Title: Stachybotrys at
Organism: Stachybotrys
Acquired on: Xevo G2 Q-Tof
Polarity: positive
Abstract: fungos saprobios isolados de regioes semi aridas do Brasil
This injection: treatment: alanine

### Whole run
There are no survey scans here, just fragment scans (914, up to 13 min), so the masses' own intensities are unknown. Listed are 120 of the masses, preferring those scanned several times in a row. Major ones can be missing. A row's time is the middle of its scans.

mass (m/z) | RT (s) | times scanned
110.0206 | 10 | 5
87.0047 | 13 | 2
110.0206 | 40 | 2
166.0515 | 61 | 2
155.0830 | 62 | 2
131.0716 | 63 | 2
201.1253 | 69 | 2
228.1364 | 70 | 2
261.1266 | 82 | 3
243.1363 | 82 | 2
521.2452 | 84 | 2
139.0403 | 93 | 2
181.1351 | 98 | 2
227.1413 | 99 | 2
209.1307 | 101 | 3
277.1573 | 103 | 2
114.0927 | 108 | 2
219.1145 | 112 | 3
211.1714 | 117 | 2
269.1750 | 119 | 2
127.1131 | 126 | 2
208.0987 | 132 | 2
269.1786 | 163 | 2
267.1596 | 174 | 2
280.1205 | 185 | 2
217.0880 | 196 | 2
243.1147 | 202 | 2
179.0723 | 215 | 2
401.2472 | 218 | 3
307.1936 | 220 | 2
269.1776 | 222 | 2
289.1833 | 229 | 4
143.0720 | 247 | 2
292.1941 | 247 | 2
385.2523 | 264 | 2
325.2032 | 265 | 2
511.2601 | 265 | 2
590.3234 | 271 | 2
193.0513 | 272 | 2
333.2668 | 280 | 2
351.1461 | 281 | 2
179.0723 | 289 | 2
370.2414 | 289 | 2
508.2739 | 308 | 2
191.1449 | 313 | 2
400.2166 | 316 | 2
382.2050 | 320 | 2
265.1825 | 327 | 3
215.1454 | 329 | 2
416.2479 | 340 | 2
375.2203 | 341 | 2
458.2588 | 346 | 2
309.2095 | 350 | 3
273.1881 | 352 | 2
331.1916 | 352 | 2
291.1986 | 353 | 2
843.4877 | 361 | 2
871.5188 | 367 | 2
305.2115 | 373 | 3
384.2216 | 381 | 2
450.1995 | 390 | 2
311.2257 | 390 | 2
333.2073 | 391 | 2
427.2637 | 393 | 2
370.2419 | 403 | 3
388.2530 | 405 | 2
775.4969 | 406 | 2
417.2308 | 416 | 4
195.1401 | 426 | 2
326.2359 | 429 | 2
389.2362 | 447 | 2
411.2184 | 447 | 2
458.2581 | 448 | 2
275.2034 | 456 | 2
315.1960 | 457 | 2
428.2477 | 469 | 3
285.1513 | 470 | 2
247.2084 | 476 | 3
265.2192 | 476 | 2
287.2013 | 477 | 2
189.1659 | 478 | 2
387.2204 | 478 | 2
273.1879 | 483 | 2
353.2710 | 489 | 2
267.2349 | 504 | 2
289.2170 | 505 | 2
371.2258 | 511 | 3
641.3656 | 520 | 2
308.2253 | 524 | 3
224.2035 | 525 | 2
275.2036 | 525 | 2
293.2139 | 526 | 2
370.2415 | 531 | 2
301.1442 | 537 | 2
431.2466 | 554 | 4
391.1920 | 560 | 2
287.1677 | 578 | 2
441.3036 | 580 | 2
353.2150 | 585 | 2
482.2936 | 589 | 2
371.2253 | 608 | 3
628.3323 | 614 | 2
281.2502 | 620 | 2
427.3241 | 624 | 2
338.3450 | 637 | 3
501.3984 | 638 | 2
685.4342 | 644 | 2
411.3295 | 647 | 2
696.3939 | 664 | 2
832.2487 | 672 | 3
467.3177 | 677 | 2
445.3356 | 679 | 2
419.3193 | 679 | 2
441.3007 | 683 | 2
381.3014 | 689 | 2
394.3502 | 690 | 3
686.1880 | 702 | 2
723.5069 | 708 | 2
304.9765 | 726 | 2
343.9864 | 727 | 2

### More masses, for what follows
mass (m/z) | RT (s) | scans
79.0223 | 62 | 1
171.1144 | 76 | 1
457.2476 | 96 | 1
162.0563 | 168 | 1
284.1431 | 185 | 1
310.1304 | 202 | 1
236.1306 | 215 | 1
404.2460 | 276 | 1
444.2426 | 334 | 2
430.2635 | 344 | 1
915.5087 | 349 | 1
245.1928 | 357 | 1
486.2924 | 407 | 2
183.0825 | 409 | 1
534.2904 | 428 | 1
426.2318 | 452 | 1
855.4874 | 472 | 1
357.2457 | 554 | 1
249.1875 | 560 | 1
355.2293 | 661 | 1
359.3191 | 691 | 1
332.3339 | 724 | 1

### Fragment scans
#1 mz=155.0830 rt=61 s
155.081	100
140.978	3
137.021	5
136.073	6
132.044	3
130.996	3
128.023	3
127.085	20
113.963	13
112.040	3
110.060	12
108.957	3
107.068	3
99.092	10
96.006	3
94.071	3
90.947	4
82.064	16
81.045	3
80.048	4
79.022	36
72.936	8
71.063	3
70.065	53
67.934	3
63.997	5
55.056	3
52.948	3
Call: [M+H]+ of C7H10N2O2; a weak lead is Cyclo-prolylglycine, O=C1NCC(=O)N2CCCC12 or something close to it. Estimated probability 0.57. Class: Carboxylic acids and derivatives.
Peak formulas, by exact mass:
  m/z 70.065 C4H8N+ (loss of C3H3NO2)
  m/z 80.048 C5H6N+ (loss of C2H5NO2)
  m/z 81.045 C4H5N2+ (loss of C3H6O2)
  m/z 82.064 C5H8N+ (loss of C2H3NO2)
  m/z 99.092 C5H11N2+ (loss of C2O2)
  m/z 110.060 C6H8NO+ (loss of CH3NO)
  m/z 112.040 C5H6NO2+ (loss of C2H5N)
  m/z 155.081 C7H11N2O2+ (precursor)

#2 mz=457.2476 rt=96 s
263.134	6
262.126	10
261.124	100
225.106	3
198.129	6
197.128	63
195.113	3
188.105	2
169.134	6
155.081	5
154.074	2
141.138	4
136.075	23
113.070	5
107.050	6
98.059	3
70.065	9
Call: [M+H]+ of C24H32N4O5; a weak lead is Mabetailiamide, CC(C)C1NC(=O)C2CCCN2C(=O)C(Cc2ccc(O)cc2)NC(=O)C2CCCN2C1=O or something close to it. Estimated probability 0.58. Class: Carboxylic acids and derivatives.
Peak formulas, by exact mass:
  m/z 70.065 C4H8N+
  m/z 107.050 C7H7O+
  m/z 113.070 C5H9N2O+
  m/z 136.075 C8H10NO+
  m/z 141.138 C8H17N2+
  m/z 155.081 C7H11N2O2+
  m/z 169.134 C9H17N2O+
  m/z 197.128 C10H17N2O2+
  m/z 261.124 C14H17N2O3+
  m/z 263.134 C9H19N4O5+

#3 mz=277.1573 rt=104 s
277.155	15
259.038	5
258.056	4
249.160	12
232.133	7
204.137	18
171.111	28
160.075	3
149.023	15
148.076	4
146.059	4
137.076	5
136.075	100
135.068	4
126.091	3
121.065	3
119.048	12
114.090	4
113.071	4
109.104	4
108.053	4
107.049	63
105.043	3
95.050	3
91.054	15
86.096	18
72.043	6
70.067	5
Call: Tentative: Cyclo(Tyr-Leu) (C15H20N2O3, [M+H]+), CC(C)CC1NC(=O)C(Cc2ccc(O)cc2)NC1=O, or a close isomer. (Organic acids and derivatives / Carboxylic acids and derivatives).
Peak formulas, by exact mass:
  m/z 86.096 C5H12N+
  m/z 91.054 C7H7+
  m/z 107.049 C7H7O+
  m/z 119.048 C8H7O+
  m/z 121.065 C8H9O+
  m/z 126.091 C7H12NO+
  m/z 136.075 C8H10NO+
  m/z 148.076 C9H10NO+
  m/z 171.111 C8H15N2O2+
  m/z 204.137 C13H18NO+ (loss of C2H3NO2)
  m/z 232.133 C14H18NO2+ (loss of CH3NO)
  m/z 249.160 C14H21N2O2+ (loss of CO)
  m/z 277.155 C15H21N2O3+ (precursor)

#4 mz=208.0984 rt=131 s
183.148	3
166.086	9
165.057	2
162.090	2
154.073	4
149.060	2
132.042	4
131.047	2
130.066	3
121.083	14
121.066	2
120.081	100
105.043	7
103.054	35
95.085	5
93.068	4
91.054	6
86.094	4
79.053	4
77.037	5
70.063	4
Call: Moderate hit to N-acetylphenylalanine, c1ccccc1CC(NC(C)=O)C(=O)O; C11H13NO3 as [M+H]+. The formula is firmer than the structure. Class: Organic acids and derivatives / Carboxylic acids and derivatives.
Peak formulas, by exact mass:
  m/z 79.053 C6H7+
  m/z 91.054 C7H7+
  m/z 103.054 C8H7+
  m/z 120.081 C8H10N+ (loss of C3H4O3)
  m/z 149.060 C9H9O2+ (loss of C2H5NO)
  m/z 166.086 C9H12NO2+ (loss of C2H2O)

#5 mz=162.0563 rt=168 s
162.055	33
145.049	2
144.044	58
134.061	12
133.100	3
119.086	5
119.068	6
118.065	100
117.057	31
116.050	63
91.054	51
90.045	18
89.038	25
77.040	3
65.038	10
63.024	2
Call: Neutral formula C9H7NO2 ([M+H]+); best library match Indole-3-carboxylic acid, SMILES O=C(O)c1c[nH]c2ccccc12. Class: Indoles and derivatives.
Peak formulas, by exact mass:
  m/z 65.038 C5H5+ (loss of C4H3NO2)
  m/z 89.038 C7H5+ (loss of C2H3NO2)
  m/z 91.054 C7H7+ (loss of C2HNO2)
  m/z 116.050 C8H6N+ (loss of CH2O2)
  m/z 117.057 C8H7N+•
  m/z 118.065 C8H8N+ (loss of CO2)
  m/z 144.044 C9H6NO+ (loss of H2O)
  m/z 162.055 C9H8NO2+ (precursor)

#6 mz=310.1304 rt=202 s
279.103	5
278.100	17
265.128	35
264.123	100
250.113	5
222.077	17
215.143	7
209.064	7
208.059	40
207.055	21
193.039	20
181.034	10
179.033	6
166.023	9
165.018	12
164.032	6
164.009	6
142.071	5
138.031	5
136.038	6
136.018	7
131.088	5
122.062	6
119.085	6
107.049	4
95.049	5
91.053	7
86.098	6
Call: Likely Azacoccone F, Cc1c(O)c(O)c(O)c2c1C(=O)N(C(CC(C)C)C(=O)O)C2 or a close isomer (C15H19NO6, [M+H]+). Estimated probability 0.73. Class: Carboxylic acids and derivatives.
Peak formulas, by exact mass:
  m/z 91.053 C7H7+
  m/z 95.049 C6H7O+
  m/z 107.049 C7H7O+
  m/z 119.085 C9H11+
  m/z 136.038 C7H6NO2+
  m/z 165.018 C8H5O4+
  m/z 179.033 C9H7O4+
  m/z 208.059 C10H10NO4+
  m/z 222.077 C11H12NO4+ (loss of C4H8O2)
  m/z 264.123 C14H18NO4+ (loss of CH2O2)
  m/z 278.100 C14H16NO5+ (loss of CH4O)
Possible structures for C15H19NO6 [M+H]+ (probability):
  Azacoccone F, Cc1c(O)c(O)c(O)c2c1C(=O)N(C(CC(C)C)C(=O)O)C2 0.19
  Cc1c(O)c(O)c(O)c2c1CN(C(CC(C)C)C(=O)O)C2=O 0.12
  other 0.69

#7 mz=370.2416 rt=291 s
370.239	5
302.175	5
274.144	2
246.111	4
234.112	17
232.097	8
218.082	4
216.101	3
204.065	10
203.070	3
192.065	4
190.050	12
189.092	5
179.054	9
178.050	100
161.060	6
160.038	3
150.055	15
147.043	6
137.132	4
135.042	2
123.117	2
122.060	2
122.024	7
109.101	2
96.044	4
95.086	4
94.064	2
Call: [M+H]+ of C23H31NO3; a weak lead is Chartarutine B, CC(C)=CCCC(C)=CCCC(C)=CCc1c(O)cc2c(c1O)CNC2=O or something close to it. Estimated probability 0.51. Class: Prenol lipids.
Peak formulas, by exact mass:
  m/z 96.044 C5H6NO+
  m/z 122.024 C6H4NO2+
  m/z 147.043 C9H7O2+
  m/z 150.055 C8H8NO2+
  m/z 161.060 C10H9O2+
  m/z 178.050 C9H8NO3+
  m/z 189.092 C12H13O2+
  m/z 190.050 C10H8NO3+
  m/z 204.065 C11H10NO3+
  m/z 218.082 C12H12NO3+
  m/z 232.097 C13H14NO3+
  m/z 234.112 C13H16NO3+
  m/z 302.175 C18H24NO3+ (loss of C5H8)
  m/z 370.239 C23H32NO3+ (precursor)
Possible structures for C23H31NO3 [M+H]+ (probability):
  Chartarutine B, CC(C)=CCCC(C)=CCCC(C)=CCc1c(O)cc2c(c1O)CNC2=O 0.23
  other 0.77

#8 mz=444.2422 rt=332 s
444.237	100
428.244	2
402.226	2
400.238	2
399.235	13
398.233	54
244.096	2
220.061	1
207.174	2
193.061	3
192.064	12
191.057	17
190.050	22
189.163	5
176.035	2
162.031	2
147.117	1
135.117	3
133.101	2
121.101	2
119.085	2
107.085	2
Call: [M+H]+ of C25H33NO6; a weak lead is Stachybotrin H, CC1CCC2C(C)(C)C(O)CCC2(C)C12Cc1c(O)cc3c(c1O2)CN(CC(=O)O)C3=O or something close to it. Estimated probability 0.52. Class: Isoindoles and derivatives.
Peak formulas, by exact mass:
  m/z 135.117 C10H15+
  m/z 189.163 C14H21+
  m/z 190.050 C10H8NO3+
  m/z 191.057 C10H9NO3+•
  m/z 192.064 C10H10NO3+
  m/z 398.233 C24H32NO4+ (loss of CH2O2)
  m/z 402.226 C23H32NO5+ (loss of C2H2O)
  m/z 444.237 C25H34NO6+ (precursor)
Possible structures for C25H33NO6 [M+H]+ (probability):
  Stachybotrin H, CC1CCC2C(C)(C)C(O)CCC2(C)C12Cc1c(O)cc3c(c1O2)CN(CC(=O)O)C3=O 0.37
  CC1CCC2C(C)(C)C(O)CCC23Oc2c(c(O)cc4c2CN(CC(=O)O)C4=O)CC13C 0.11
  other 0.52

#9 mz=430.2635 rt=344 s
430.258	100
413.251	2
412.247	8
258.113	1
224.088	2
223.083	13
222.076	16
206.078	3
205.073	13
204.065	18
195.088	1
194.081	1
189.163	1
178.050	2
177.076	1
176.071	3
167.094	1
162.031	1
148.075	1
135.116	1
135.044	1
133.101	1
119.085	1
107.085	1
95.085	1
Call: Likely Stachybotramide, CC1CCC2C(C)(C)C(O)CCC2(C)C12Cc1c(O)cc3c(c1O2)CN(CCO)C3=O or a close isomer (C25H35NO5, [M+H]+). Estimated probability 0.86. Class: Isoindoles and derivatives.
Peak formulas, by exact mass:
  m/z 135.116 C10H15+
  m/z 148.075 C9H10NO+
  m/z 176.071 C10H10NO2+
  m/z 178.050 C9H8NO3+
  m/z 189.163 C14H21+
  m/z 194.081 C10H12NO3+
  m/z 204.065 C11H10NO3+
  m/z 205.073 C11H11NO3+•
  m/z 222.076 C11H12NO4+
  m/z 223.083 C11H13NO4+•
  m/z 412.247 C25H34NO4+ (loss of H2O)
  m/z 430.258 C25H36NO5+ (precursor)
Possible structures for C25H35NO5 [M+H]+ (probability):
  Stachybotramide, CC1CCC2C(C)(C)C(O)CCC2(C)C12Cc1c(O)cc3c(c1O2)CN(CCO)C3=O 0.24
  Stachybotrin, CC1CCC2C(C)(C)C(O)CCC2(C)C12Cc1c(O)cc(C3=NCCO3)c(CO)c1O2 0.08
  Chartarlactam H, CC1CCC2C(C)(C)C(O)CCC2(C)C12Cc1c(O)cc3c(c1O2)C(=O)N(CCO)C3 0.05
  Spirodihydrobenzofuranlactam II, CC1CCC2C(C)(C)C(O)CCC2(C)C12Cc1c(cc3c(c1O)CN(CCO)C3=O)O2 0.05
  other 0.58

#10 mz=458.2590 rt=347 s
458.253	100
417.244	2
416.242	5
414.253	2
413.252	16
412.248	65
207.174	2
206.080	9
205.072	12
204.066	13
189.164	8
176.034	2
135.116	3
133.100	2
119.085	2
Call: [M+H]+ of C26H35NO6; a weak lead is CC(C(=O)O)N1Cc2c(cc(O)c3c2OC2(C3)C(C)CCC3C(C)(C)C(O)CCC32C)C1=O or something close to it. Estimated probability 0.52. Class: Carboxylic acids and derivatives.
Peak formulas, by exact mass:
  m/z 135.116 C10H15+
  m/z 189.164 C14H21+
  m/z 204.066 C11H10NO3+
  m/z 205.072 C11H11NO3+•
  m/z 206.080 C11H12NO3+
  m/z 412.248 C25H34NO4+ (loss of CH2O2)
  m/z 416.242 C24H34NO5+ (loss of C2H2O)
  m/z 458.253 C26H36NO6+ (precursor)
Possible structures for C26H35NO6 [M+H]+ (probability):
  CC(C(=O)O)N1Cc2c(cc(O)c3c2OC2(C3)C(C)CCC3C(C)(C)C(O)CCC32C)C1=O 0.40
  other 0.60

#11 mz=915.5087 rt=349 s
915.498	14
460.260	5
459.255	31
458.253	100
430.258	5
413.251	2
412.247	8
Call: Comes out with scan 10, and together they fit one molecule, C26H35NO6, as [M+H]+ there and [2M+H]+ here. [2M+H]+ of C26H35NO6; a weak lead is CC(C(=O)O)N1Cc2c(cc(O)c3c2OC2(C3)C(C)CCC3C(C)(C)C(O)CCC32C)C1=O or something close to it. This ion alone may not settle the call. Estimated probability 0.51.
Peak formulas, by exact mass:
  m/z 412.247 C25H34NO4+
  m/z 430.258 C25H36NO5+
  m/z 458.253 C26H36NO6+
  m/z 915.498 C52H71N2O12+ (precursor)

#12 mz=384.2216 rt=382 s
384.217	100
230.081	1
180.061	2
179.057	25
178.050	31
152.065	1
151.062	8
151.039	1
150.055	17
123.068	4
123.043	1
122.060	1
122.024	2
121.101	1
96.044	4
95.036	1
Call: [M+H]+ of C23H29NO4; a weak lead is Chartarlactam E, CC1CCC2C(C)(C)C(=O)CCC2(C)C12Cc1c(O)cc3c(c1O2)CNC3=O or something close to it. Estimated probability 0.51. Class: Isoindoles and derivatives.
Peak formulas, by exact mass:
  m/z 96.044 C5H6NO+
  m/z 122.024 C6H4NO2+
  m/z 123.068 C7H9NO+•
  m/z 150.055 C8H8NO2+
  m/z 151.062 C8H9NO2+•
  m/z 178.050 C9H8NO3+
  m/z 179.057 C9H9NO3+•
  m/z 384.217 C23H30NO4+ (precursor)
Possible structures for C23H29NO4 [M+H]+ (probability):
  Chartarlactam E, CC1CCC2C(C)(C)C(=O)CCC2(C)C12Cc1c(O)cc3c(c1O2)CNC3=O 0.14
  CC1CCC2C(C)(C)C(=O)CCC23Oc2c(cc(O)c4c2CNC4=O)CC13C 0.08
  CC1CCC2C(C)(C)C3OC3CC23Oc2c(c(O)cc4c2CNC4=O)CC13C 0.06
  other 0.72

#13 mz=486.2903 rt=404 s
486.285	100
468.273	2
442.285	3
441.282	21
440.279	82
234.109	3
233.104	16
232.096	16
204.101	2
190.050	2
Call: [M+H]+ of C28H39NO6; a weak lead is CC(C)C(C(=O)O)N1Cc2c(cc(O)c3c2OC2(C3)C(C)CCC3C(C)(C)C(O)CCC32C)C1=O or something close to it. Estimated probability 0.52.
Peak formulas, by exact mass:
  m/z 232.096 C13H14NO3+
  m/z 233.104 C13H15NO3+•
  m/z 440.279 C27H38NO4+ (loss of CH2O2)
  m/z 486.285 C28H40NO6+ (precursor)
Possible structures for C28H39NO6 [M+H]+ (probability):
  CC(C)C(C(=O)O)N1Cc2c(cc(O)c3c2OC2(C3)C(C)CCC3C(C)(C)C(O)CCC32C)C1=O 0.36
  other 0.64

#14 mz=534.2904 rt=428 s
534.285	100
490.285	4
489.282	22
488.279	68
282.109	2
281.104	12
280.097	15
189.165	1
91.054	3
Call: [M+H]+ of C32H39NO6; a weak lead is CC1CCC2C(C)(C)C(O)CCC2(C)C12Cc1c(O)cc3c(c1O2)CN(C(Cc1ccccc1)C(=O)O)C3=O or something close to it. Estimated probability 0.52. Class: Carboxylic acids and derivatives.
Peak formulas, by exact mass:
  m/z 91.054 C7H7+
  m/z 280.097 C17H14NO3+
  m/z 281.104 C17H15NO3+•
  m/z 488.279 C31H38NO4+ (loss of CH2O2)
  m/z 534.285 C32H40NO6+ (precursor)
Possible structures for C32H39NO6 [M+H]+ (probability):
  CC1CCC2C(C)(C)C(O)CCC2(C)C12Cc1c(O)cc3c(c1O2)CN(C(Cc1ccccc1)C(=O)O)C3=O 0.40
  CC1CCC2C(C)(C)C(O)CCC23Oc2c(c(OCc4ccccc4)cc4c2CN(CC(=O)O)C4=O)CC13C 0.17
  other 0.43

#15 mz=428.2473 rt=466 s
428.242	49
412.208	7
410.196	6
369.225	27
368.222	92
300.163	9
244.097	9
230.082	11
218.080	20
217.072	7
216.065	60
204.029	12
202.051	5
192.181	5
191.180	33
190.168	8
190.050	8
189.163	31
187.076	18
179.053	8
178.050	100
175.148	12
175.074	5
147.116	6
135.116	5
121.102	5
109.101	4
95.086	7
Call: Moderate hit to Stachybomycin E, CC(=O)OC1CCC2(C)C(CCC(C)C23Cc2c(O)cc4c(c2O3)CNC4=O)C1(C)C; C25H33NO5 as [M+H]+. The formula is firmer than the structure.
Peak formulas, by exact mass:
  m/z 178.050 C9H8NO3+
  m/z 191.180 C14H23+
  m/z 216.065 C12H10NO3+
  m/z 218.080 C12H12NO3+
  m/z 368.222 C23H30NO3+ (loss of C2H4O2)
  m/z 428.242 C25H34NO5+ (precursor)

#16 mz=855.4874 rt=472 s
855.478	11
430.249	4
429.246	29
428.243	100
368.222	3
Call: Appears at about the same time as scan 15, and together they fit one molecule, C25H33NO5, as [M+H]+ there and [2M+H]+ here. [2M+H]+ of C25H33NO5; a weak lead is Stachybomycin E, CC(=O)OC1CCC2(C)C(CCC(C)C23Cc2c(O)cc4c(c2O3)CN=C4O)C1(C)C or something close to it. This ion alone may not settle the call. Estimated probability 0.59.
Peak formulas, by exact mass:
  m/z 428.243 C25H34NO5+
  m/z 855.478 C50H67N2O10+ (precursor)

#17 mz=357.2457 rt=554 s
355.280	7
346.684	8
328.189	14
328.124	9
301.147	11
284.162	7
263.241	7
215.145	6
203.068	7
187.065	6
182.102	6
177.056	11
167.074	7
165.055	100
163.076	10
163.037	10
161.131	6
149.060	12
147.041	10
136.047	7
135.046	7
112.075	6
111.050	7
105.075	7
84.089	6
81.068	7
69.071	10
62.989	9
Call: [M+H]+ of C23H32O3; a weak lead is CC(C)=CCCC(C)=CCCC(C)=CCc1c(O)cc(C)c(C=O)c1O or something close to it. Estimated probability 0.55.
Peak formulas, by exact mass:
  m/z 149.060 C9H9O2+
  m/z 161.131 C12H17+
  m/z 163.076 C10H11O2+
  m/z 165.055 C9H9O3+

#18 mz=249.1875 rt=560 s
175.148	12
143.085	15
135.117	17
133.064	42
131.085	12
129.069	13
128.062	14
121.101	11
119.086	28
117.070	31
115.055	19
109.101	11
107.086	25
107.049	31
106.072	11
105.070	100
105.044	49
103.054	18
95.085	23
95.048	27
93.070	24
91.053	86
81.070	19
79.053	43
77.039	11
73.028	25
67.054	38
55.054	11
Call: A weak lead: FA 14:4 ethyl ester, C16H24O2, [M+H]+. Estimated probability 0.51.
Peak formulas, by exact mass:
  m/z 55.054 C4H7+
  m/z 67.054 C5H7+
  m/z 73.028 C3H5O2+
  m/z 77.039 C6H5+
  m/z 79.053 C6H7+
  m/z 81.070 C6H9+
  m/z 91.053 C7H7+
  m/z 93.070 C7H9+
  m/z 95.048 C6H7O+
  m/z 95.085 C7H11+
  m/z 103.054 C8H7+
  m/z 105.070 C8H9+
  m/z 107.049 C7H7O+
  m/z 107.086 C8H11+
  m/z 109.101 C8H13+
  m/z 115.055 C9H7+
  m/z 117.070 C9H9+
  m/z 119.086 C9H11+
  m/z 121.101 C9H13+
  m/z 128.062 C10H8+•
  m/z 129.069 C10H9+
  m/z 131.085 C10H11+
  m/z 133.064 C9H9O+
  m/z 135.117 C10H15+
  m/z 175.148 C13H19+ (loss of C3H6O2)

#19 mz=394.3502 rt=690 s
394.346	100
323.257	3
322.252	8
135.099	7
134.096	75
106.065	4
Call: [M+H]+ of C28H43N; best candidate, uncertain: DODPA, CC(C)(C)CC(C)(C)c1ccc(Nc2ccc(C(C)(C)CC(C)(C)C)cc2)cc1. Estimated probability 0.70. Class: Benzene and substituted derivatives.
Peak formulas, by exact mass:
  m/z 106.065 C7H8N+
  m/z 134.096 C9H12N+
  m/z 322.252 C23H32N+ (loss of C5H12)
  m/z 394.346 C28H44N+ (precursor)
Possible structures for C28H43N [M+H]+ (probability):
  DODPA, CC(C)(C)CC(C)(C)c1ccc(Nc2ccc(C(C)(C)CC(C)(C)C)cc2)cc1 0.70
  CCCCCC(C)(C)c1ccc(Nc2ccc(C(C)(C)CCCCC)cc2)cc1 0.12
  CCC(C)(C)C(C)(C)c1ccc(Nc2ccc(C(C)(C)C(C)(C)CC)cc2)cc1 0.04
  other 0.14

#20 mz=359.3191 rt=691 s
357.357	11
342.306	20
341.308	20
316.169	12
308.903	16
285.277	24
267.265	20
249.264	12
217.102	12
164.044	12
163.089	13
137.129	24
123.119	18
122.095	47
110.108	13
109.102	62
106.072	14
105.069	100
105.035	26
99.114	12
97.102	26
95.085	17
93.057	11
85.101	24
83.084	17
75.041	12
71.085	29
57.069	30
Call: Likely the lipid MG 18:0 (C21H42O4, [M+H]+).

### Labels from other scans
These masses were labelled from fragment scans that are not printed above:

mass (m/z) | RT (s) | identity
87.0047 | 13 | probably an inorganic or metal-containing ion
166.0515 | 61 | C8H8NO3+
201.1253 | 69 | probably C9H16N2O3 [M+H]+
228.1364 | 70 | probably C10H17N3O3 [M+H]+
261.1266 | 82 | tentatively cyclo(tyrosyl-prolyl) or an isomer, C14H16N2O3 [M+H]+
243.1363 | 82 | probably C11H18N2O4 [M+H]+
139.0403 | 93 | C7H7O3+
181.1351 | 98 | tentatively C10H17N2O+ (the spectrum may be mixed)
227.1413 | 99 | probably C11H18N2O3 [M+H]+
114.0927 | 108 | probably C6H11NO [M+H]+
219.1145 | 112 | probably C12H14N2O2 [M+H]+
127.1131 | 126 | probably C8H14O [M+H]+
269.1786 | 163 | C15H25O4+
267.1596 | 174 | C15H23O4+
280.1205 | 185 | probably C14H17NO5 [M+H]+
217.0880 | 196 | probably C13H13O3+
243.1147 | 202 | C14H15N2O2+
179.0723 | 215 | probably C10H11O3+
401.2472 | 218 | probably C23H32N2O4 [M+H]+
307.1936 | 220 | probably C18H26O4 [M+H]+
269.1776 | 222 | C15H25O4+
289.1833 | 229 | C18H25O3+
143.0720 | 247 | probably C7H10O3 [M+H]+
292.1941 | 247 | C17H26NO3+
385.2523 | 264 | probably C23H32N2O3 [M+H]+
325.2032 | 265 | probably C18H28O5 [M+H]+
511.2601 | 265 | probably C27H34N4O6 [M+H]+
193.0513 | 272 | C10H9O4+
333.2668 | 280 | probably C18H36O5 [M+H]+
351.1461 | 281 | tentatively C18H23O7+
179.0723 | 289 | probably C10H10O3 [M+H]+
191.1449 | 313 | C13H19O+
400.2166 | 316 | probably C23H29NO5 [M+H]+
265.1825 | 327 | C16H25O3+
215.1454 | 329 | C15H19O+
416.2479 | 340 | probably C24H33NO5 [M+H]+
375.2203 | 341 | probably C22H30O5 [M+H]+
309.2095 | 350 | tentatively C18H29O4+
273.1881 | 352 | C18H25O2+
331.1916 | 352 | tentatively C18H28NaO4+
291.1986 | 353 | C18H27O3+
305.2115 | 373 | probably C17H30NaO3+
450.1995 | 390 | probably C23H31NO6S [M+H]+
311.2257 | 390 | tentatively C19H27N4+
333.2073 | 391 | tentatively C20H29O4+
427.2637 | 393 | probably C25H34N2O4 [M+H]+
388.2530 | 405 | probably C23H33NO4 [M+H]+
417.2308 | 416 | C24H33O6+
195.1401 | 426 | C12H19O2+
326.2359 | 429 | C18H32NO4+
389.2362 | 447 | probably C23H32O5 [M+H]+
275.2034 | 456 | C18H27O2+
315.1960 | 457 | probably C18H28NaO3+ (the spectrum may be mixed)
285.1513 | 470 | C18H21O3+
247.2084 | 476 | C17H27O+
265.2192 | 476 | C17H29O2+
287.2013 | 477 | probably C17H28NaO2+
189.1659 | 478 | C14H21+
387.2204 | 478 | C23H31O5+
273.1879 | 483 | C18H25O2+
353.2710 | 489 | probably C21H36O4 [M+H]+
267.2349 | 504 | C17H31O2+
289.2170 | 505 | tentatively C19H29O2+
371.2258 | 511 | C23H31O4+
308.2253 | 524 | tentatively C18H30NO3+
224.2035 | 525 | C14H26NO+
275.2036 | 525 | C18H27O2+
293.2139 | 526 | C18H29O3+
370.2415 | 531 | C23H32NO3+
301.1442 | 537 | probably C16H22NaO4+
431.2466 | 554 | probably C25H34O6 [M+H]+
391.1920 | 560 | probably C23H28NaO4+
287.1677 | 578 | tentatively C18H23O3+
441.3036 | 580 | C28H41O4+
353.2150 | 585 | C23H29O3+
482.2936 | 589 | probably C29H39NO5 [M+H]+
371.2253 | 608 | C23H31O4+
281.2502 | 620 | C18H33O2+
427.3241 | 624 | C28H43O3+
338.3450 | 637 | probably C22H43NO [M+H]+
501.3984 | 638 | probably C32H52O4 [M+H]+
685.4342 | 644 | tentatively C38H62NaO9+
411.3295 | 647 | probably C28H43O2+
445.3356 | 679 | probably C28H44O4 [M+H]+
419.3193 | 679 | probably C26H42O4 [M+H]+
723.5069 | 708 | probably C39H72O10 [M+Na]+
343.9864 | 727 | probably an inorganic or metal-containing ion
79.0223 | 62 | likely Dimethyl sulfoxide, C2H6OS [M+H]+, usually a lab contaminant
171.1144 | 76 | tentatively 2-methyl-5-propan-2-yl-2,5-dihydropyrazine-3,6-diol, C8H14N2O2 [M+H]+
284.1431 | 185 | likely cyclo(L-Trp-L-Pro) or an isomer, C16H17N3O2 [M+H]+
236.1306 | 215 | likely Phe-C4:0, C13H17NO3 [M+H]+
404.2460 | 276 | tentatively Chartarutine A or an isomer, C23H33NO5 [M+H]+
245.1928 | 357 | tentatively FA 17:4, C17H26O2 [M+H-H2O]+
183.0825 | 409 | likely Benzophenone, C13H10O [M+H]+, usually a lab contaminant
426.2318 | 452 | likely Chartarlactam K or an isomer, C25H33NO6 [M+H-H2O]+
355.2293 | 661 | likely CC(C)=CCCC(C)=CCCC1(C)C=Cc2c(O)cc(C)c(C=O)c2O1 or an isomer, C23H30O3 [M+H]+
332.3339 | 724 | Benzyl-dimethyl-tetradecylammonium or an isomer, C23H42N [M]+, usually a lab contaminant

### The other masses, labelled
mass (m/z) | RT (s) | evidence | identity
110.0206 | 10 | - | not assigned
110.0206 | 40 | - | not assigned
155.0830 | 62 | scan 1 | tentatively Cyclo-prolylglycine or an isomer, C7H10N2O2 [M+H]+
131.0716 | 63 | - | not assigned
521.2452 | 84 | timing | probably [2M+H]+ of the molecule that gives 261.1266 (tentatively cyclo(tyrosyl-prolyl) or an isomer)
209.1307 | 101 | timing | probably [M+H-H2O]+ of the molecule that gives 227.1413 (C11H18N2O3)
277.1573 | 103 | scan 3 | tentatively Cyclo(Tyr-Leu) or an isomer, C15H20N2O3 [M+H]+
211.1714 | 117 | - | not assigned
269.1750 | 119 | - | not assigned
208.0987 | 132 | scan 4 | tentatively N-acetylphenylalanine or an isomer, C11H13NO3 [M+H]+
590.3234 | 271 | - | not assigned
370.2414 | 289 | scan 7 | tentatively Chartarutine B or an isomer, C23H31NO3 [M+H]+
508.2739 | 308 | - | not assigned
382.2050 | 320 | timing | probably [M+H-H2O]+ of the molecule that gives 400.2166 (C23H29NO5)
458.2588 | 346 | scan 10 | tentatively CC(C(=O)O)N1Cc2c(cc(O)c3c2OC2(C3)C(C)CCC3C(C)(C)C(O)CCC32C)C1=O or an isomer, C26H35NO6 [M+H]+
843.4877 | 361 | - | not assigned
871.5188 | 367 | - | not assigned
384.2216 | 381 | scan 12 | tentatively Chartarlactam E or an isomer, C23H29NO4 [M+H]+
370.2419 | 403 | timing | probably [M+H-H2O]+ of the molecule that gives 388.2530 (C23H33NO4)
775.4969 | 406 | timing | probably [2M+H]+ of the molecule that gives 388.2530 (C23H33NO4)
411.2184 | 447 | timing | probably [M+Na]+ of the molecule that gives 389.2362 (C23H32O5)
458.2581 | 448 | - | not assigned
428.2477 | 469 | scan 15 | tentatively Stachybomycin E or an isomer, C25H33NO5 [M+H]+
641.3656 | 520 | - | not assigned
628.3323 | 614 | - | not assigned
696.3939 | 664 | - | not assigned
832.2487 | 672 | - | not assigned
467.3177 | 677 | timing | probably [M+Na]+ of the molecule that gives 445.3356 (C28H44O4)
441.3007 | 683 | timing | probably [M+Na]+ of the molecule that gives 419.3193 (C26H42O4)
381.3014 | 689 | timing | probably [M+Na]+ of the molecule that gives 359.3191 (likely MG 18:0)
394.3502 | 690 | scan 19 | tentatively DODPA, C28H43N [M+H]+, usually a lab contaminant
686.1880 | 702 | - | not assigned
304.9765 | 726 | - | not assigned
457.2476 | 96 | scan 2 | tentatively Mabetailiamide or an isomer, C24H32N4O5 [M+H]+
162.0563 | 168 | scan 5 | putatively Indole-3-carboxylic acid, C9H7NO2 [M+H]+
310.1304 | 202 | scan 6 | likely Azacoccone F or an isomer, C15H19NO6 [M+H]+
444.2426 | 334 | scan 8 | tentatively Stachybotrin H or an isomer, C25H33NO6 [M+H]+
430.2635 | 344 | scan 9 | likely Stachybotramide or an isomer, C25H35NO5 [M+H]+
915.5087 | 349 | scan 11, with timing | probably [2M+H]+ of the molecule that gives 458.2588 (C26H35NO6)
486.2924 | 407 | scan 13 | tentatively CC(C)C(C(=O)O)N1Cc2c(cc(O)c3c2OC2(C3)C(C)CCC3C(C)(C)C(O)CCC32C)C1=O or an isomer, C28H39NO6 [M+H]+
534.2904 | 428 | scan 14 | tentatively CC1CCC2C(C)(C)C(O)CCC2(C)C12Cc1c(O)cc3c(c1O2)CN(C(Cc1ccccc1)C(=O)O)C3=O or an isomer, C32H39NO6 [M+H]+
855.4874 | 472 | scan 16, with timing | probably [2M+H]+ of the molecule that gives 428.2477 (tentatively Stachybomycin E or an isomer)
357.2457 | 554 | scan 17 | tentatively CC(C)=CCCC(C)=CCCC(C)=CCc1c(O)cc(C)c(C=O)c1O or an isomer, C23H32O3 [M+H]+
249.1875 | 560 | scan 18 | tentatively FA 14:4 ethyl ester, C16H24O2 [M+H]+
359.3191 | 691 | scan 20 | likely MG 18:0, C21H42O4 [M+H]+

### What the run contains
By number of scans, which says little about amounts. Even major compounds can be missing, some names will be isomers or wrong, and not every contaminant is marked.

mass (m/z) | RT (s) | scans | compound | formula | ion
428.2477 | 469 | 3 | tentatively Stachybomycin E or an isomer | C25H33NO5 | [M+H]+
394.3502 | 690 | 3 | tentatively DODPA, usually a lab contaminant | C28H43N | [M+H]+
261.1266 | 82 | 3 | tentatively cyclo(tyrosyl-prolyl) or an isomer | C14H16N2O3 | [M+H]+
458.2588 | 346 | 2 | tentatively CC(C(=O)O)N1Cc2c(cc(O)c3c2OC2(C3)C(C)CCC3C(C)(C)C(O)CCC32C)C1=O or an isomer | C26H35NO6 | [M+H]+
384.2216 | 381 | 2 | tentatively Chartarlactam E or an isomer | C23H29NO4 | [M+H]+
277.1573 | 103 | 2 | tentatively Cyclo(Tyr-Leu) or an isomer | C15H20N2O3 | [M+H]+
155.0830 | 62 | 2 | tentatively Cyclo-prolylglycine or an isomer | C7H10N2O2 | [M+H]+
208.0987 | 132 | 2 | tentatively N-acetylphenylalanine or an isomer | C11H13NO3 | [M+H]+
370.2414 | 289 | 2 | tentatively Chartarutine B or an isomer | C23H31NO3 | [M+H]+
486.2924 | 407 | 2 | tentatively CC(C)C(C(=O)O)N1Cc2c(cc(O)c3c2OC2(C3)C(C)CCC3C(C)(C)C(O)CCC32C)C1=O or an isomer | C28H39NO6 | [M+H]+
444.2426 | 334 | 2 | tentatively Stachybotrin H or an isomer | C25H33NO6 | [M+H]+
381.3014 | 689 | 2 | likely MG 18:0 | C21H42O4 | probably [M+Na]+
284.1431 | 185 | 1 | likely cyclo(L-Trp-L-Pro) or an isomer | C16H17N3O2 | [M+H]+
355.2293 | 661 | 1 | likely CC(C)=CCCC(C)=CCCC1(C)C=Cc2c(O)cc(C)c(C=O)c2O1 or an isomer | C23H30O3 | [M+H]+
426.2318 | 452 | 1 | likely Chartarlactam K or an isomer | C25H33NO6 | [M+H-H2O]+
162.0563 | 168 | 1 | putatively Indole-3-carboxylic acid | C9H7NO2 | [M+H]+
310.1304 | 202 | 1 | likely Azacoccone F or an isomer | C15H19NO6 | [M+H]+
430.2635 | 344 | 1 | likely Stachybotramide or an isomer | C25H35NO5 | [M+H]+
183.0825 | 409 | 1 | likely Benzophenone, usually a lab contaminant | C13H10O | [M+H]+
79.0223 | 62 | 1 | likely Dimethyl sulfoxide, usually a lab contaminant | C2H6OS | [M+H]+
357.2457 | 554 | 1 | tentatively CC(C)=CCCC(C)=CCCC(C)=CCc1c(O)cc(C)c(C=O)c1O or an isomer | C23H32O3 | [M+H]+
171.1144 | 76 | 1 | tentatively 2-methyl-5-propan-2-yl-2,5-dihydropyrazine-3,6-diol | C8H14N2O2 | [M+H]+
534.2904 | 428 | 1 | tentatively CC1CCC2C(C)(C)C(O)CCC2(C)C12Cc1c(O)cc3c(c1O2)CN(C(Cc1ccccc1)C(=O)O)C3=O or an isomer | C32H39NO6 | [M+H]+
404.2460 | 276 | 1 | tentatively Chartarutine A or an isomer | C23H33NO5 | [M+H]+
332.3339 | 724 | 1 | Benzyl-dimethyl-tetradecylammonium or an isomer, usually a lab contaminant | C23H42N | [M]+
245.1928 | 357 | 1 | tentatively FA 17:4 | C17H26O2 | [M+H-H2O]+
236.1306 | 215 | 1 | likely Phe-C4:0 | C13H17NO3 | [M+H]+
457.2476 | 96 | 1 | tentatively Mabetailiamide or an isomer | C24H32N4O5 | [M+H]+
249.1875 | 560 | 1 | tentatively FA 14:4 ethyl ester | C16H24O2 | [M+H]+